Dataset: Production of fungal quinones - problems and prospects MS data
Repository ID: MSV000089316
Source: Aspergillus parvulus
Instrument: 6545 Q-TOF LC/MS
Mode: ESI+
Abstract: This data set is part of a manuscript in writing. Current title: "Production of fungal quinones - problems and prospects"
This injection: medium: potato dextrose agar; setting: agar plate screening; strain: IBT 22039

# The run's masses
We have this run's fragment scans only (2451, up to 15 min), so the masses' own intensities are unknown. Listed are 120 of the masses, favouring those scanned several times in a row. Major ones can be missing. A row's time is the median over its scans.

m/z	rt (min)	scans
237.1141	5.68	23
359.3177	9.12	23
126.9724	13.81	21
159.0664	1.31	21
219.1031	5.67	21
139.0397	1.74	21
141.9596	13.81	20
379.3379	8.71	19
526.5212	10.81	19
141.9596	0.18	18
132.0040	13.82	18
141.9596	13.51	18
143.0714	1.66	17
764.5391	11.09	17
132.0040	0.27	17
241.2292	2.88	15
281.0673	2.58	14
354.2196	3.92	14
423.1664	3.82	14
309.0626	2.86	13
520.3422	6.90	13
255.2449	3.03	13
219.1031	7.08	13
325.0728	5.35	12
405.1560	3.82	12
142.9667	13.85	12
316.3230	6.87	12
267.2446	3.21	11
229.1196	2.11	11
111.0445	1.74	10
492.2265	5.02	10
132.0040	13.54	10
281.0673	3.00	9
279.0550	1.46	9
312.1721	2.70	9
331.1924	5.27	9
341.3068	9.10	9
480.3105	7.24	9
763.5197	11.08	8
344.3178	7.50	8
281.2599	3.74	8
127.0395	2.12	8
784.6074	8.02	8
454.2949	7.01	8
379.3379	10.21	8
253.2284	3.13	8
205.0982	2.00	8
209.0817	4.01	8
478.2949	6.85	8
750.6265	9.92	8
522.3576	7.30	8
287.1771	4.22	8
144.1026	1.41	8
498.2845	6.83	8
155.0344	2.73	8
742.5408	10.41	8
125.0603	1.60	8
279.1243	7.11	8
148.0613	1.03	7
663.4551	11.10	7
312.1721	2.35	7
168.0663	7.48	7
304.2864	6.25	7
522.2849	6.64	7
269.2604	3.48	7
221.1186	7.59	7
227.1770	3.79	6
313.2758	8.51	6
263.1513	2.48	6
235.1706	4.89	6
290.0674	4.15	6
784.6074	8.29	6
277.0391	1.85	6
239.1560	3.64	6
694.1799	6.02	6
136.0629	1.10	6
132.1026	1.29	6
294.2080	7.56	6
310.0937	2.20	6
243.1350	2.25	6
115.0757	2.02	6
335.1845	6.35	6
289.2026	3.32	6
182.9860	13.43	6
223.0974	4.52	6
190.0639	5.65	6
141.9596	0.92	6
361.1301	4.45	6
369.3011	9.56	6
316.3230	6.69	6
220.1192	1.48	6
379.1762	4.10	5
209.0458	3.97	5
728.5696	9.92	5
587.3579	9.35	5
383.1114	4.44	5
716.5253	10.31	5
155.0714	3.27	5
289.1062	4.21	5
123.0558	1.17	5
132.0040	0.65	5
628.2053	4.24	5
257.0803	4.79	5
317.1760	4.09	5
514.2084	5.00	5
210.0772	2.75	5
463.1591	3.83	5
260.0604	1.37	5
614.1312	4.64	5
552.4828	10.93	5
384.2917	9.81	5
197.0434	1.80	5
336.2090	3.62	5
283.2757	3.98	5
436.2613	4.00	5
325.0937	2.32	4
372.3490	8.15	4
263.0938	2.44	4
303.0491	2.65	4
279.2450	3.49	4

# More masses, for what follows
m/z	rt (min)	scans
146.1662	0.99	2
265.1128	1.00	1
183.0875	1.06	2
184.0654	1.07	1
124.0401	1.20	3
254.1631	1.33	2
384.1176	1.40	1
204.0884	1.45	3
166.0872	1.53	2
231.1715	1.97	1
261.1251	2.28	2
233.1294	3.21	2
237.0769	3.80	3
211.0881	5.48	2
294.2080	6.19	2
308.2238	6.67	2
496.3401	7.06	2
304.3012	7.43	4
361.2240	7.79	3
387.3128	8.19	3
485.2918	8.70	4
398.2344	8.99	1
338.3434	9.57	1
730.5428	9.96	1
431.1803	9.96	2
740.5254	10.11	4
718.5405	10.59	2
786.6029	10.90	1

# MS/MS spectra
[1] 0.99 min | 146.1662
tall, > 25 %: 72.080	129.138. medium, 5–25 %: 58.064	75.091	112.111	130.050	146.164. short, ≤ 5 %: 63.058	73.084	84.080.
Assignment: C7H19N3, seen as [M+H]+. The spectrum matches spermidine, NCCCCNCCCN (MSI level 2).
Fragment ions:
- 146.164 C7H20N3+ precursor
- 129.138 C7H17N2+
- 75.091 C3H11N2+
- 72.080 C4H10N+
- 58.064 C3H8N+

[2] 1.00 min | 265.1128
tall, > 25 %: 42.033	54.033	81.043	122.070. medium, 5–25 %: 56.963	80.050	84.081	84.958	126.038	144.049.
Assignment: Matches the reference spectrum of Thiamine. Formula C12H17N4OS, ion [M]+, structure Cc1ncc(C[n+]2csc(CCO)c2C)c(N)n1.
Fragment ions:
- 122.070 C6H8N3+
- 81.043 C4H5N2+
- 80.050 C5H6N+
- 54.033 C3H4N+
- 42.033 C2H4N+

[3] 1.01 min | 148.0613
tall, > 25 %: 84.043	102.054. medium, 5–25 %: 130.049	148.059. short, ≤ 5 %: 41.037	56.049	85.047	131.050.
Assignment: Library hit: glutamic acid; C5H9NO4; [M+H]+; NC(CCC(=O)O)C(=O)O.
Fragment ions:
- 148.059 C5H10NO4+ precursor
- 130.049 C5H8NO3+
- 102.054 C4H8NO2+
- 84.043 C4H6NO+
- 56.049 C3H6N+

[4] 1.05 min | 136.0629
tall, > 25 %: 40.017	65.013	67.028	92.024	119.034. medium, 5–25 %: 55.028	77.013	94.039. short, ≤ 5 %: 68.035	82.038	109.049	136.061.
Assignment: C5H5N5, seen as [M+H]+. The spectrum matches Adenine, Nc1ncnc2[nH]cnc12 (MSI level 2).
Fragment ions:
- 136.061 C5H6N5+ precursor
- 119.034 C5H3N4+
- 109.049 C4H5N4+
- 94.039 C4H4N3+
- 92.024 C4H2N3+
- 77.013 C4HN2+
- 67.028 C3H3N2+
- 65.013 C3HN2+
- 55.028 C2H3N2+
- 40.017 C2H2N+

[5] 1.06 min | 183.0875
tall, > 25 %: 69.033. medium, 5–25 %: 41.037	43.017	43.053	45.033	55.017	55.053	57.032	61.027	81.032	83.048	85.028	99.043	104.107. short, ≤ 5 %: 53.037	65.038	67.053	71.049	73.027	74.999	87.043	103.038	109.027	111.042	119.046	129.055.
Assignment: Level 3: C6H14O6 | [M+H]+ | Mannitol or isomer | OCC(O)C(O)C(O)C(O)CO.
Fragment ions:
- 129.055 C6H9O3+
- 111.042 C6H7O2+
- 103.038 C4H7O3+
- 99.043 C5H7O2+
- 87.043 C4H7O2+
- 85.028 C4H5O2+
- 83.048 C5H7O+
- 73.027 C3H5O2+
- 71.049 C4H7O+
- 69.033 C4H5O+
- 67.053 C5H7+
- 61.027 C2H5O2+
- 57.032 C3H5O+
- 55.053 C4H7+
- 55.017 C3H3O+
- 53.037 C4H5+
- 45.033 C2H5O+
- 43.053 C3H7+
- 43.017 C2H3O+

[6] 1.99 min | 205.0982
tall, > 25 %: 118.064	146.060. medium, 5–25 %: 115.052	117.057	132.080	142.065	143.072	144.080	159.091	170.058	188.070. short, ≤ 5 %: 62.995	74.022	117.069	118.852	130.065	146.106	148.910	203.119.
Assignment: [M+H]+, C11H12N2O2, c1cccc2c(CC(N)C(=O)O)c[nH]c12, Tryptophan [level 2].
Fragment ions:
- 188.070 C11H10NO2+
- 170.058 C11H8NO+
- 159.091 C10H11N2+ tryptophan immonium
- 146.060 C9H8NO+
- 144.080 C10H10N+
- 142.065 C10H8N+
- 132.080 C9H10N+
- 130.065 C9H8N+ indolylmethyl (quinolinium)
- 118.064 C8H8N+
- 117.069 C9H9+
- 74.022 C2H4NO2+

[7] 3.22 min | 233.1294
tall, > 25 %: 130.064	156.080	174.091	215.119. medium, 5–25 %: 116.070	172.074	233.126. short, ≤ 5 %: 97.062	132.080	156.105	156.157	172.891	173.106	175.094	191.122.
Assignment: [M+H]+ of C13H16N2O2; best candidate, uncertain: N-acetyl-l-tryptophanol, CC(=O)NC(CO)Cc1c[nH]c2ccccc12.
Chance of each structure for C13H16N2O2 [M+H]+:
- N-acetyl-l-tryptophanol, CC(=O)NC(CO)Cc1c[nH]c2ccccc12: 62%
- other: 38%
Fragment ions:
- 233.126 C13H17N2O2+ precursor
- 174.091 C11H12NO+
- 173.106 C11H13N2+
- 172.074 C11H10NO+
- 156.080 C11H10N+
- 130.064 C9H8N+
- 116.070 C5H10NO2+

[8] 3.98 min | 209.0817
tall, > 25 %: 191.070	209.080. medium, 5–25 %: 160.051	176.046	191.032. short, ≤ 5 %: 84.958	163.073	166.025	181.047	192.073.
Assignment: Best structure, with high confidence: 3,4-Dimethoxycinnamic acid, COc1ccc(C=CC(=O)O)cc1OC (C11H12O4, [M+H]+). Class: Cinnamic acids and derivatives.
Chance of each structure for C11H12O4 [M+H]+:
- 3,4-Dimethoxycinnamic acid, COc1ccc(C=CC(=O)O)cc1OC: 96%
- other: 4%
Fragment ions:
- 209.080 C11H13O4+ precursor
- 191.070 C11H11O3+

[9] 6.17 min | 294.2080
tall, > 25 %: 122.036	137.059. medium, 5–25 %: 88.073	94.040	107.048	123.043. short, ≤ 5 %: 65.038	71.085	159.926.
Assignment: C17H27NO3, seen as [M+H]+. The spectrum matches Nonivamide, CCCCCCCCC(=O)NCc1ccc(O)c(OC)c1 (MSI level 2). The isomer Nordihydrocapsaicin (COc1cc(CNC(=O)CCCCCC(C)C)ccc1O) fits about as well.
Fragment ions:
- 137.059 C8H9O2+
- 122.036 C7H6O2+•
- 107.048 C7H7O+
- 94.040 C6H6O+•
- 71.085 C5H11+
- 65.038 C5H5+

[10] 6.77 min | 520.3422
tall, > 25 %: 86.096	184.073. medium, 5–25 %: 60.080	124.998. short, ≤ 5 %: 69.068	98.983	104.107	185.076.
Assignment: Lipid: LPC 18:2 (C26H50NO7P, [M+H]+). Double-bond position and branching are not determined.
Fragment ions:
- 184.073 C5H15NO4P+
- 124.998 C2H6O4P+
- 86.096 C5H12N+
- 60.080 C3H10N+

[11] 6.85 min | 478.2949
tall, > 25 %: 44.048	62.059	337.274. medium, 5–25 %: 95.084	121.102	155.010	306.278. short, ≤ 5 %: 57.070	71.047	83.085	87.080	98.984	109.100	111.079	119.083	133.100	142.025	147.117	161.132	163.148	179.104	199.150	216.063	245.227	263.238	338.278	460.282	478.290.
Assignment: LPE 18:2, C23H44NO7P, [M+H]+; lysophosphatidylethanolamine by its class-specific fragments.
Fragment ions:
- 478.290 C23H45NO7P+ precursor
- 306.278 C20H36NO+
- 155.010 C3H8O5P+
- 133.100 C10H13+
- 62.059 C2H8NO+
- 44.048 C2H6N+

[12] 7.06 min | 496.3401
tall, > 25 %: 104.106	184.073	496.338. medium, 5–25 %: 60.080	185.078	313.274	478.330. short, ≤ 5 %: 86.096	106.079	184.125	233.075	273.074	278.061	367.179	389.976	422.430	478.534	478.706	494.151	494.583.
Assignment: Level 3: LPC 16:0 | C24H50NO7P | [M+H]+.
Fragment ions:
- 496.338 C24H51NO7P+ precursor
- 313.274 C22H35N+•
- 104.106 C5H14NO+
- 86.096 C5H12N+
- 60.080 C3H10N+

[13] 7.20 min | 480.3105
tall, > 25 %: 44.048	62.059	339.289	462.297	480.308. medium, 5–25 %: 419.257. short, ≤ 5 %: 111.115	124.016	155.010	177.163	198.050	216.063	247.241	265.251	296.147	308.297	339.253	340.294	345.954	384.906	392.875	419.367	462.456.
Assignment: lysophosphatidylethanolamine; LPE 18:1; C23H46NO7P; [M+H]+. The chain is known only by its carbons and double bonds.
Fragment ions:
- 480.308 C23H47NO7P+ precursor
- 462.297 C23H45NO6P+
- 339.289 C21H39O3+
- 177.163 C13H21+
- 62.059 C2H8NO+
- 44.048 C2H6N+

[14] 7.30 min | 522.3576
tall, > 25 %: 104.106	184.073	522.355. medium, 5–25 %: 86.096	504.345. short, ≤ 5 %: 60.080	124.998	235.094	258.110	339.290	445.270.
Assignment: lysophosphatidylcholine; LPC 18:1; C26H52NO7P; [M+H]+.
Fragment ions:
- 522.355 C26H53NO7P+ precursor
- 184.073 C5H15NO4P+
- 104.106 C5H14NO+
- 86.096 C5H12N+

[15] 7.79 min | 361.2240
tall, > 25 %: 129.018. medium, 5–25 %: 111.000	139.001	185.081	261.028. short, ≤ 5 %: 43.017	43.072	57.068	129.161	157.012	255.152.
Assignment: C18H32O7, seen as [M+H]+. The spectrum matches Tributyl citrate, C(C(=O)OCCCC)C(O)(CC(=O)OCCCC)C(=O)OCCCC (MSI level 2).
Fragment ions:
- 157.012 C6H5O5+
- 129.018 C5H5O4+
- 43.017 C2H3O+

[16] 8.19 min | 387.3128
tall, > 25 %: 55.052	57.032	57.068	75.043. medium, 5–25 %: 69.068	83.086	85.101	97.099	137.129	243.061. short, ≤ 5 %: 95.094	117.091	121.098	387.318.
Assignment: A weak lead: MG 19:1;O, C22H42O5, [M+H]+. This scan alone may not settle the call.
Fragment ions:
- 117.091 C6H13O2+
- 85.101 C6H13+
- 83.086 C6H11+
- 75.043 C3H7O2+
- 57.068 C4H9+
- 57.032 C3H5O+

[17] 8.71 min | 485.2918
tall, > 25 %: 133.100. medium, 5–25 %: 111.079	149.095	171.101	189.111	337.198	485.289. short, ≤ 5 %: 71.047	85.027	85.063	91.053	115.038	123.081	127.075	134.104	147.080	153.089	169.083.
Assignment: Level 3: C29H40O6 | [M+H]+ | CCCc1ccc(C2OC(C(O)CO)C3OC(c4ccc(CCC)cc4)OC(CCC)C3O2)cc1 or isomer.
Fragment ions:
- 485.289 C29H41O6+ precursor
- 153.089 C9H13O2+
- 149.095 C10H13O+
- 133.100 C10H13+
- 111.079 C7H11O+
- 91.053 C7H7+

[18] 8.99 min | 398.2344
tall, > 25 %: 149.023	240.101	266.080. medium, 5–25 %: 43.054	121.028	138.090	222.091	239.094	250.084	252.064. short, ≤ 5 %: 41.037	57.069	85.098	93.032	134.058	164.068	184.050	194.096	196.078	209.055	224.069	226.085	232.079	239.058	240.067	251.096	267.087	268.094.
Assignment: C24H31NO4, seen as [M+H]+. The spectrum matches Diethylamino hydroxybenzoyl hexyl benzoate, CCCCCCOC(=O)c1ccccc1C(=O)c1ccc(N(CC)CC)cc1O (MSI level 2).
Fragment ions:
- 268.094 C16H14NO3+
- 240.101 C15H14NO2+
- 226.085 C14H12NO2+
- 224.069 C14H10NO2+
- 149.023 C8H5O3+
- 138.090 C8H12NO+
- 121.028 C7H5O2+
- 93.032 C6H5O+
- 43.054 C3H7+

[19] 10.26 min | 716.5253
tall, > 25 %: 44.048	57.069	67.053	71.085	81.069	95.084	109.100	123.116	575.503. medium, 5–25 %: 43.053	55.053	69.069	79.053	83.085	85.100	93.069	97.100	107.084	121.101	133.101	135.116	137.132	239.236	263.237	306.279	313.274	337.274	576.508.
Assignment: Level 3: PE 34:2 | C39H74NO8P | [M+H]+.
Fragment ions:
- 313.274 C22H35N+•
- 239.236 C16H31O+
- 137.132 C10H17+
- 135.116 C10H15+
- 133.101 C10H13+
- 123.116 C9H15+
- 121.101 C9H13+
- 109.100 C8H13+
- 107.084 C8H11+
- 97.100 C7H13+
- 95.084 C7H11+
- 93.069 C7H9+
- 85.100 C6H13+
- 83.085 C6H11+
- 81.069 C6H9+
- 79.053 C6H7+
- 71.085 C5H11+
- 69.069 C5H9+
- 67.053 C5H7+
- 57.069 C4H9+
- 55.053 C4H7+
- 44.048 C2H6N+
- 43.053 C3H7+

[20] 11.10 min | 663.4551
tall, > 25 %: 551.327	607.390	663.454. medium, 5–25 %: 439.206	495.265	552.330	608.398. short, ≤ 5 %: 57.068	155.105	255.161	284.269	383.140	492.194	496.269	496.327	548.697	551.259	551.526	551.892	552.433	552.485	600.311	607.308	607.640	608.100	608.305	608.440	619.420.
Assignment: Level 3: C42H63O4P | [M+H]+ | Tris(2,4-di-tert-butylphenyl)phosphate or isomer | CC(C)(C)c1ccc(OP(=O)(Oc2ccc(C(C)(C)C)cc2C(C)(C)C)Oc2ccc(C(C)(C)C)cc2C(C)(C)C)c(C(C)(C)C)c1.
Fragment ions:
- 663.454 C42H64O4P+ precursor
- 608.398 C38H57O4P+•
- 607.390 C38H56O4P+
- 551.327 C34H48O4P+
- 495.265 C30H40O4P+

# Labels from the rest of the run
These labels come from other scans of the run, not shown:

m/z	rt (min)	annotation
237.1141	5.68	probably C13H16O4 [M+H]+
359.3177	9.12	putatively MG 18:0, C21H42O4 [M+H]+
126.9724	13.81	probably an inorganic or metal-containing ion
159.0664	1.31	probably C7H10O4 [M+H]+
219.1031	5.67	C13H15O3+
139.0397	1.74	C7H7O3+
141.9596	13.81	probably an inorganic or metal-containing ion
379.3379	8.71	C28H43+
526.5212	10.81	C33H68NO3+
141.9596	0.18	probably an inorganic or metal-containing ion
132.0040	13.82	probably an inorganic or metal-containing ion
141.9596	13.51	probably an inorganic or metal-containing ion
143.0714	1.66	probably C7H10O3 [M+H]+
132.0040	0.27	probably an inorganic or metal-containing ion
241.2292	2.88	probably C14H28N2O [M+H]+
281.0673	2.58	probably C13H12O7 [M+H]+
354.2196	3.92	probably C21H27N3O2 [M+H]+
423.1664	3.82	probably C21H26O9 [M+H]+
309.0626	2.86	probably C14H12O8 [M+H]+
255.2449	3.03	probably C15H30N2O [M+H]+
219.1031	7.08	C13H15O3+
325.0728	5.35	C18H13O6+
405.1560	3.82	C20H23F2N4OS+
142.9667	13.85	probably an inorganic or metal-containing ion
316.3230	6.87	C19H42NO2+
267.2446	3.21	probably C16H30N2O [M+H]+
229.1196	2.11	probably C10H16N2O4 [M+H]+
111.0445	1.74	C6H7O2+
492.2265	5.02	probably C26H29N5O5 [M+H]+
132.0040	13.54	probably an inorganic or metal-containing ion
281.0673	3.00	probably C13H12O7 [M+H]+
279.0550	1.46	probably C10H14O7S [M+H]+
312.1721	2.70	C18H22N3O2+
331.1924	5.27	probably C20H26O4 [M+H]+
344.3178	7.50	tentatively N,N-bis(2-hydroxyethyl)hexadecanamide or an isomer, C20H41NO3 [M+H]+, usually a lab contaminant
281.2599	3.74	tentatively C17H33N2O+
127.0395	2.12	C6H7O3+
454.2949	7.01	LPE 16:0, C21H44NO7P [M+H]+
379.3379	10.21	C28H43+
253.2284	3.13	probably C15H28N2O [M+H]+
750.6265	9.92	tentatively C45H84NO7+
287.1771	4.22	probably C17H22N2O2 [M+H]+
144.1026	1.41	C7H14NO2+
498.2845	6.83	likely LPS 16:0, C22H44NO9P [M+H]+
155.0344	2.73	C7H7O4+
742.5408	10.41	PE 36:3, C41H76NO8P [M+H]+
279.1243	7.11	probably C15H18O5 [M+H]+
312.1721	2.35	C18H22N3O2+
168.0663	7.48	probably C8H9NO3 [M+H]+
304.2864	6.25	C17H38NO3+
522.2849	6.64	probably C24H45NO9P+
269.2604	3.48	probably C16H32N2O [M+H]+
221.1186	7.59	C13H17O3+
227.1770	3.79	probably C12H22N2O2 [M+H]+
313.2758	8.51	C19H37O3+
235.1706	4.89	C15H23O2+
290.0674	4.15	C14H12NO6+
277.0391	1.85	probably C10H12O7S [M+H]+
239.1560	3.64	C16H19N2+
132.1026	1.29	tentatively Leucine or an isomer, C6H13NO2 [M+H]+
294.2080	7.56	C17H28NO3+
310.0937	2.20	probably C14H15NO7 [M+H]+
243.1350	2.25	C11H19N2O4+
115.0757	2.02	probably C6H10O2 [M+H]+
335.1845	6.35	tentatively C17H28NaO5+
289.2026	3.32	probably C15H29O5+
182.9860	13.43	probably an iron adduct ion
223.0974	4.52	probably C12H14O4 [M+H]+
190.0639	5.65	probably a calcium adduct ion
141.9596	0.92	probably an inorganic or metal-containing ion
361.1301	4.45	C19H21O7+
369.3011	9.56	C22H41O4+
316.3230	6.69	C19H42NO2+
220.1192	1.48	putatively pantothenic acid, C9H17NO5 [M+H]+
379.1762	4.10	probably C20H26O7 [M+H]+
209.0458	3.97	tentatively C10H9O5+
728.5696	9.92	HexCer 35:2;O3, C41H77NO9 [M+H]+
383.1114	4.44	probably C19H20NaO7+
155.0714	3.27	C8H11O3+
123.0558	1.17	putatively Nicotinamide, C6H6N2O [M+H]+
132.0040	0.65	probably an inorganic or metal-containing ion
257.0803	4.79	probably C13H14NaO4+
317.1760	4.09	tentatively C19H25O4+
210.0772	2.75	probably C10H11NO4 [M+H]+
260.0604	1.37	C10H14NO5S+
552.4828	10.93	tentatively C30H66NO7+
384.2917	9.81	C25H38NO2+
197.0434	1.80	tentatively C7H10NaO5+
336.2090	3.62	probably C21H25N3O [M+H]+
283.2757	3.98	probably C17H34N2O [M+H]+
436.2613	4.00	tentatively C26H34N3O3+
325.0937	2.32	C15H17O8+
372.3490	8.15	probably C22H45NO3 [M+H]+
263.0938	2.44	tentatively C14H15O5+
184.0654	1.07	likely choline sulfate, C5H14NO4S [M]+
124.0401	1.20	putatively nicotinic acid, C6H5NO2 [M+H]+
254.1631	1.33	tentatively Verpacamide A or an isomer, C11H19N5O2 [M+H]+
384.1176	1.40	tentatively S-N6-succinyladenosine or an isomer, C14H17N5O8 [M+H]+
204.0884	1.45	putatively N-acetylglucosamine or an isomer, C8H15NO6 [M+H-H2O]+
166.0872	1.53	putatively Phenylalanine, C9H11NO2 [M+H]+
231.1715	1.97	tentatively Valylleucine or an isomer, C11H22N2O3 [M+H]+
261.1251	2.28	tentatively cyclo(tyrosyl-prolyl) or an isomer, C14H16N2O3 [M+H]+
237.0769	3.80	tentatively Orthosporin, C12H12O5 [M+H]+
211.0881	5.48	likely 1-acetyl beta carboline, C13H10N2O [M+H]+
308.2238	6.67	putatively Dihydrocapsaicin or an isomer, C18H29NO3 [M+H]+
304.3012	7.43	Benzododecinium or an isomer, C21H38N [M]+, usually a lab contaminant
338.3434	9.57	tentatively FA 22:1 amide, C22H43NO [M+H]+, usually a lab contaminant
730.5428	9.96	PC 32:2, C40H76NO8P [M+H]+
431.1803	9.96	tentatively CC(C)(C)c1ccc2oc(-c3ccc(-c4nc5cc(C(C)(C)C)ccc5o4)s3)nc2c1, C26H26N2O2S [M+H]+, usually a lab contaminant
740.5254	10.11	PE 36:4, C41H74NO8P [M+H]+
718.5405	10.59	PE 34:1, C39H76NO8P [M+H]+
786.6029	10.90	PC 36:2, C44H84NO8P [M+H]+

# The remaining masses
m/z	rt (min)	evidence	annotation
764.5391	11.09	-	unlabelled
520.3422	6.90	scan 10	LPC 18:2, C26H50NO7P [M+H]+
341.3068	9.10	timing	probably [M+H-H2O]+ of the molecule that gives 359.3177 (putatively MG 18:0)
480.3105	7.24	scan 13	LPE 18:1, C23H46NO7P [M+H]+
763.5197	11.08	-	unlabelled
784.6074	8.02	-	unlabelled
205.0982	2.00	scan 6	putatively Tryptophan, C11H12N2O2 [M+H]+
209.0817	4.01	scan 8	3,4-Dimethoxycinnamic acid, C11H12O4 [M+H]+
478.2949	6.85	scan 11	LPE 18:2, C23H44NO7P [M+H]+
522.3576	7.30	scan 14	LPC 18:1, C26H52NO7P [M+H]+
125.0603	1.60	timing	probably [M+H-H2O]+ of the molecule that gives 143.0714 (C7H10O3)
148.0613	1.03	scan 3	putatively glutamic acid, C5H9NO4 [M+H]+
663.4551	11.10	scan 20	tentatively Tris(2,4-di-tert-butylphenyl)phosphate or an isomer, C42H63O4P [M+H]+, usually a lab contaminant
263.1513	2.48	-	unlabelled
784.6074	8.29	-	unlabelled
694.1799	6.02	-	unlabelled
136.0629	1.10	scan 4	putatively Adenine, C5H5N5 [M+H]+
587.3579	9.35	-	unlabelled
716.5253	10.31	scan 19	PE 34:2, C39H74NO8P [M+H]+
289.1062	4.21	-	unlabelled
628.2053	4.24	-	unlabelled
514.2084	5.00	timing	probably [M+Na]+ of the molecule that gives 492.2265 (C26H29N5O5)
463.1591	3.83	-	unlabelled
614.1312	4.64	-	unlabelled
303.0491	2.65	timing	probably [M+Na]+ of the molecule that gives 281.0673 (C13H12O7)
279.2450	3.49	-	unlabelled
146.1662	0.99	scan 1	putatively spermidine, C7H19N3 [M+H]+
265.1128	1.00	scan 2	putatively Thiamine, C12H17N4OS [M]+
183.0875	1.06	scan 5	tentatively Mannitol or an isomer, C6H14O6 [M+H]+
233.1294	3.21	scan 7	tentatively N-acetyl-l-tryptophanol, C13H16N2O2 [M+H]+
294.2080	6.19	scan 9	putatively Nonivamide or an isomer, C17H27NO3 [M+H]+
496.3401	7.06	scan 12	LPC 16:0, C24H50NO7P [M+H]+
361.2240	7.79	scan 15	putatively Tributyl citrate, C18H32O7 [M+H]+, usually a lab contaminant
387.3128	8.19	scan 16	tentatively MG 19:1;O, C22H42O5 [M+H]+
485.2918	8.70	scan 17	tentatively CCCc1ccc(C2OC(C(O)CO)C3OC(c4ccc(CCC)cc4)OC(CCC)C3O2)cc1 or an isomer, C29H40O6 [M+H]+
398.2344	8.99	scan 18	putatively Diethylamino hydroxybenzoyl hexyl benzoate, C24H31NO4 [M+H]+

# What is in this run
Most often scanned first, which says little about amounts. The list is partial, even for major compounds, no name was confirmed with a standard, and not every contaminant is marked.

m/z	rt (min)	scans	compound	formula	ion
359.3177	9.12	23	putatively MG 18:0	C21H42O4	[M+H]+
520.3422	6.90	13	LPC 18:2	C26H50NO7P	[M+H]+
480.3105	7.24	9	LPE 18:1	C23H46NO7P	[M+H]+
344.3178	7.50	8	tentatively N,N-bis(2-hydroxyethyl)hexadecanamide or an isomer, usually a lab contaminant	C20H41NO3	[M+H]+
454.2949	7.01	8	LPE 16:0	C21H44NO7P	[M+H]+
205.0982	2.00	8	putatively Tryptophan	C11H12N2O2	[M+H]+
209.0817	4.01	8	3,4-Dimethoxycinnamic acid	C11H12O4	[M+H]+
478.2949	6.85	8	LPE 18:2	C23H44NO7P	[M+H]+
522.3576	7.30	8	LPC 18:1	C26H52NO7P	[M+H]+
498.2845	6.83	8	likely LPS 16:0	C22H44NO9P	[M+H]+
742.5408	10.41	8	PE 36:3	C41H76NO8P	[M+H]+
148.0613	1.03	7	putatively glutamic acid	C5H9NO4	[M+H]+
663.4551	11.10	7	tentatively Tris(2,4-di-tert-butylphenyl)phosphate or an isomer, usually a lab contaminant	C42H63O4P	[M+H]+
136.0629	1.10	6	putatively Adenine	C5H5N5	[M+H]+
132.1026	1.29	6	tentatively Leucine or an isomer	C6H13NO2	[M+H]+
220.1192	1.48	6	putatively pantothenic acid	C9H17NO5	[M+H]+
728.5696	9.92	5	HexCer 35:2;O3	C41H77NO9	[M+H]+
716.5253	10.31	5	PE 34:2	C39H74NO8P	[M+H]+
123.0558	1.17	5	putatively Nicotinamide	C6H6N2O	[M+H]+
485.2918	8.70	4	tentatively CCCc1ccc(C2OC(C(O)CO)C3OC(c4ccc(CCC)cc4)OC(CCC)C3O2)cc1 or an isomer	C29H40O6	[M+H]+
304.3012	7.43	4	Benzododecinium or an isomer, usually a lab contaminant	C21H38N	[M]+
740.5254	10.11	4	PE 36:4	C41H74NO8P	[M+H]+
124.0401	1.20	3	putatively nicotinic acid	C6H5NO2	[M+H]+
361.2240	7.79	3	putatively Tributyl citrate, usually a lab contaminant	C18H32O7	[M+H]+
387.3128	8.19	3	tentatively MG 19:1;O	C22H42O5	[M+H]+
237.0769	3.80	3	tentatively Orthosporin	C12H12O5	[M+H]+
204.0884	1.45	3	putatively N-acetylglucosamine or an isomer	C8H15NO6	[M+H-H2O]+
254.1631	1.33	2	tentatively Verpacamide A or an isomer	C11H19N5O2	[M+H]+
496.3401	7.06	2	LPC 16:0	C24H50NO7P	[M+H]+
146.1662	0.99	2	putatively spermidine	C7H19N3	[M+H]+
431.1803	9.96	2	tentatively CC(C)(C)c1ccc2oc(-c3ccc(-c4nc5cc(C(C)(C)C)ccc5o4)s3)nc2c1, usually a lab contaminant	C26H26N2O2S	[M+H]+
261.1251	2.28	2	tentatively cyclo(tyrosyl-prolyl) or an isomer	C14H16N2O3	[M+H]+
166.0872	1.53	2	putatively Phenylalanine	C9H11NO2	[M+H]+
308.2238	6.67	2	putatively Dihydrocapsaicin or an isomer	C18H29NO3	[M+H]+
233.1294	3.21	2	tentatively N-acetyl-l-tryptophanol	C13H16N2O2	[M+H]+
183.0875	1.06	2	tentatively Mannitol or an isomer	C6H14O6	[M+H]+
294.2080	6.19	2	putatively Nonivamide or an isomer	C17H27NO3	[M+H]+
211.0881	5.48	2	likely 1-acetyl beta carboline	C13H10N2O	[M+H]+
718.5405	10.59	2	PE 34:1	C39H76NO8P	[M+H]+
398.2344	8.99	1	putatively Diethylamino hydroxybenzoyl hexyl benzoate	C24H31NO4	[M+H]+
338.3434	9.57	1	tentatively FA 22:1 amide, usually a lab contaminant	C22H43NO	[M+H]+
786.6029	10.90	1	PC 36:2	C44H84NO8P	[M+H]+
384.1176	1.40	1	tentatively S-N6-succinyladenosine or an isomer	C14H17N5O8	[M+H]+
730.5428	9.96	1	PC 32:2	C40H76NO8P	[M+H]+
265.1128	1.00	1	putatively Thiamine	C12H17N4OS	[M]+
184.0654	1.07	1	likely choline sulfate	C5H14NO4S	[M]+
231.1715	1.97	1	tentatively Valylleucine or an isomer	C11H22N2O3	[M+H]+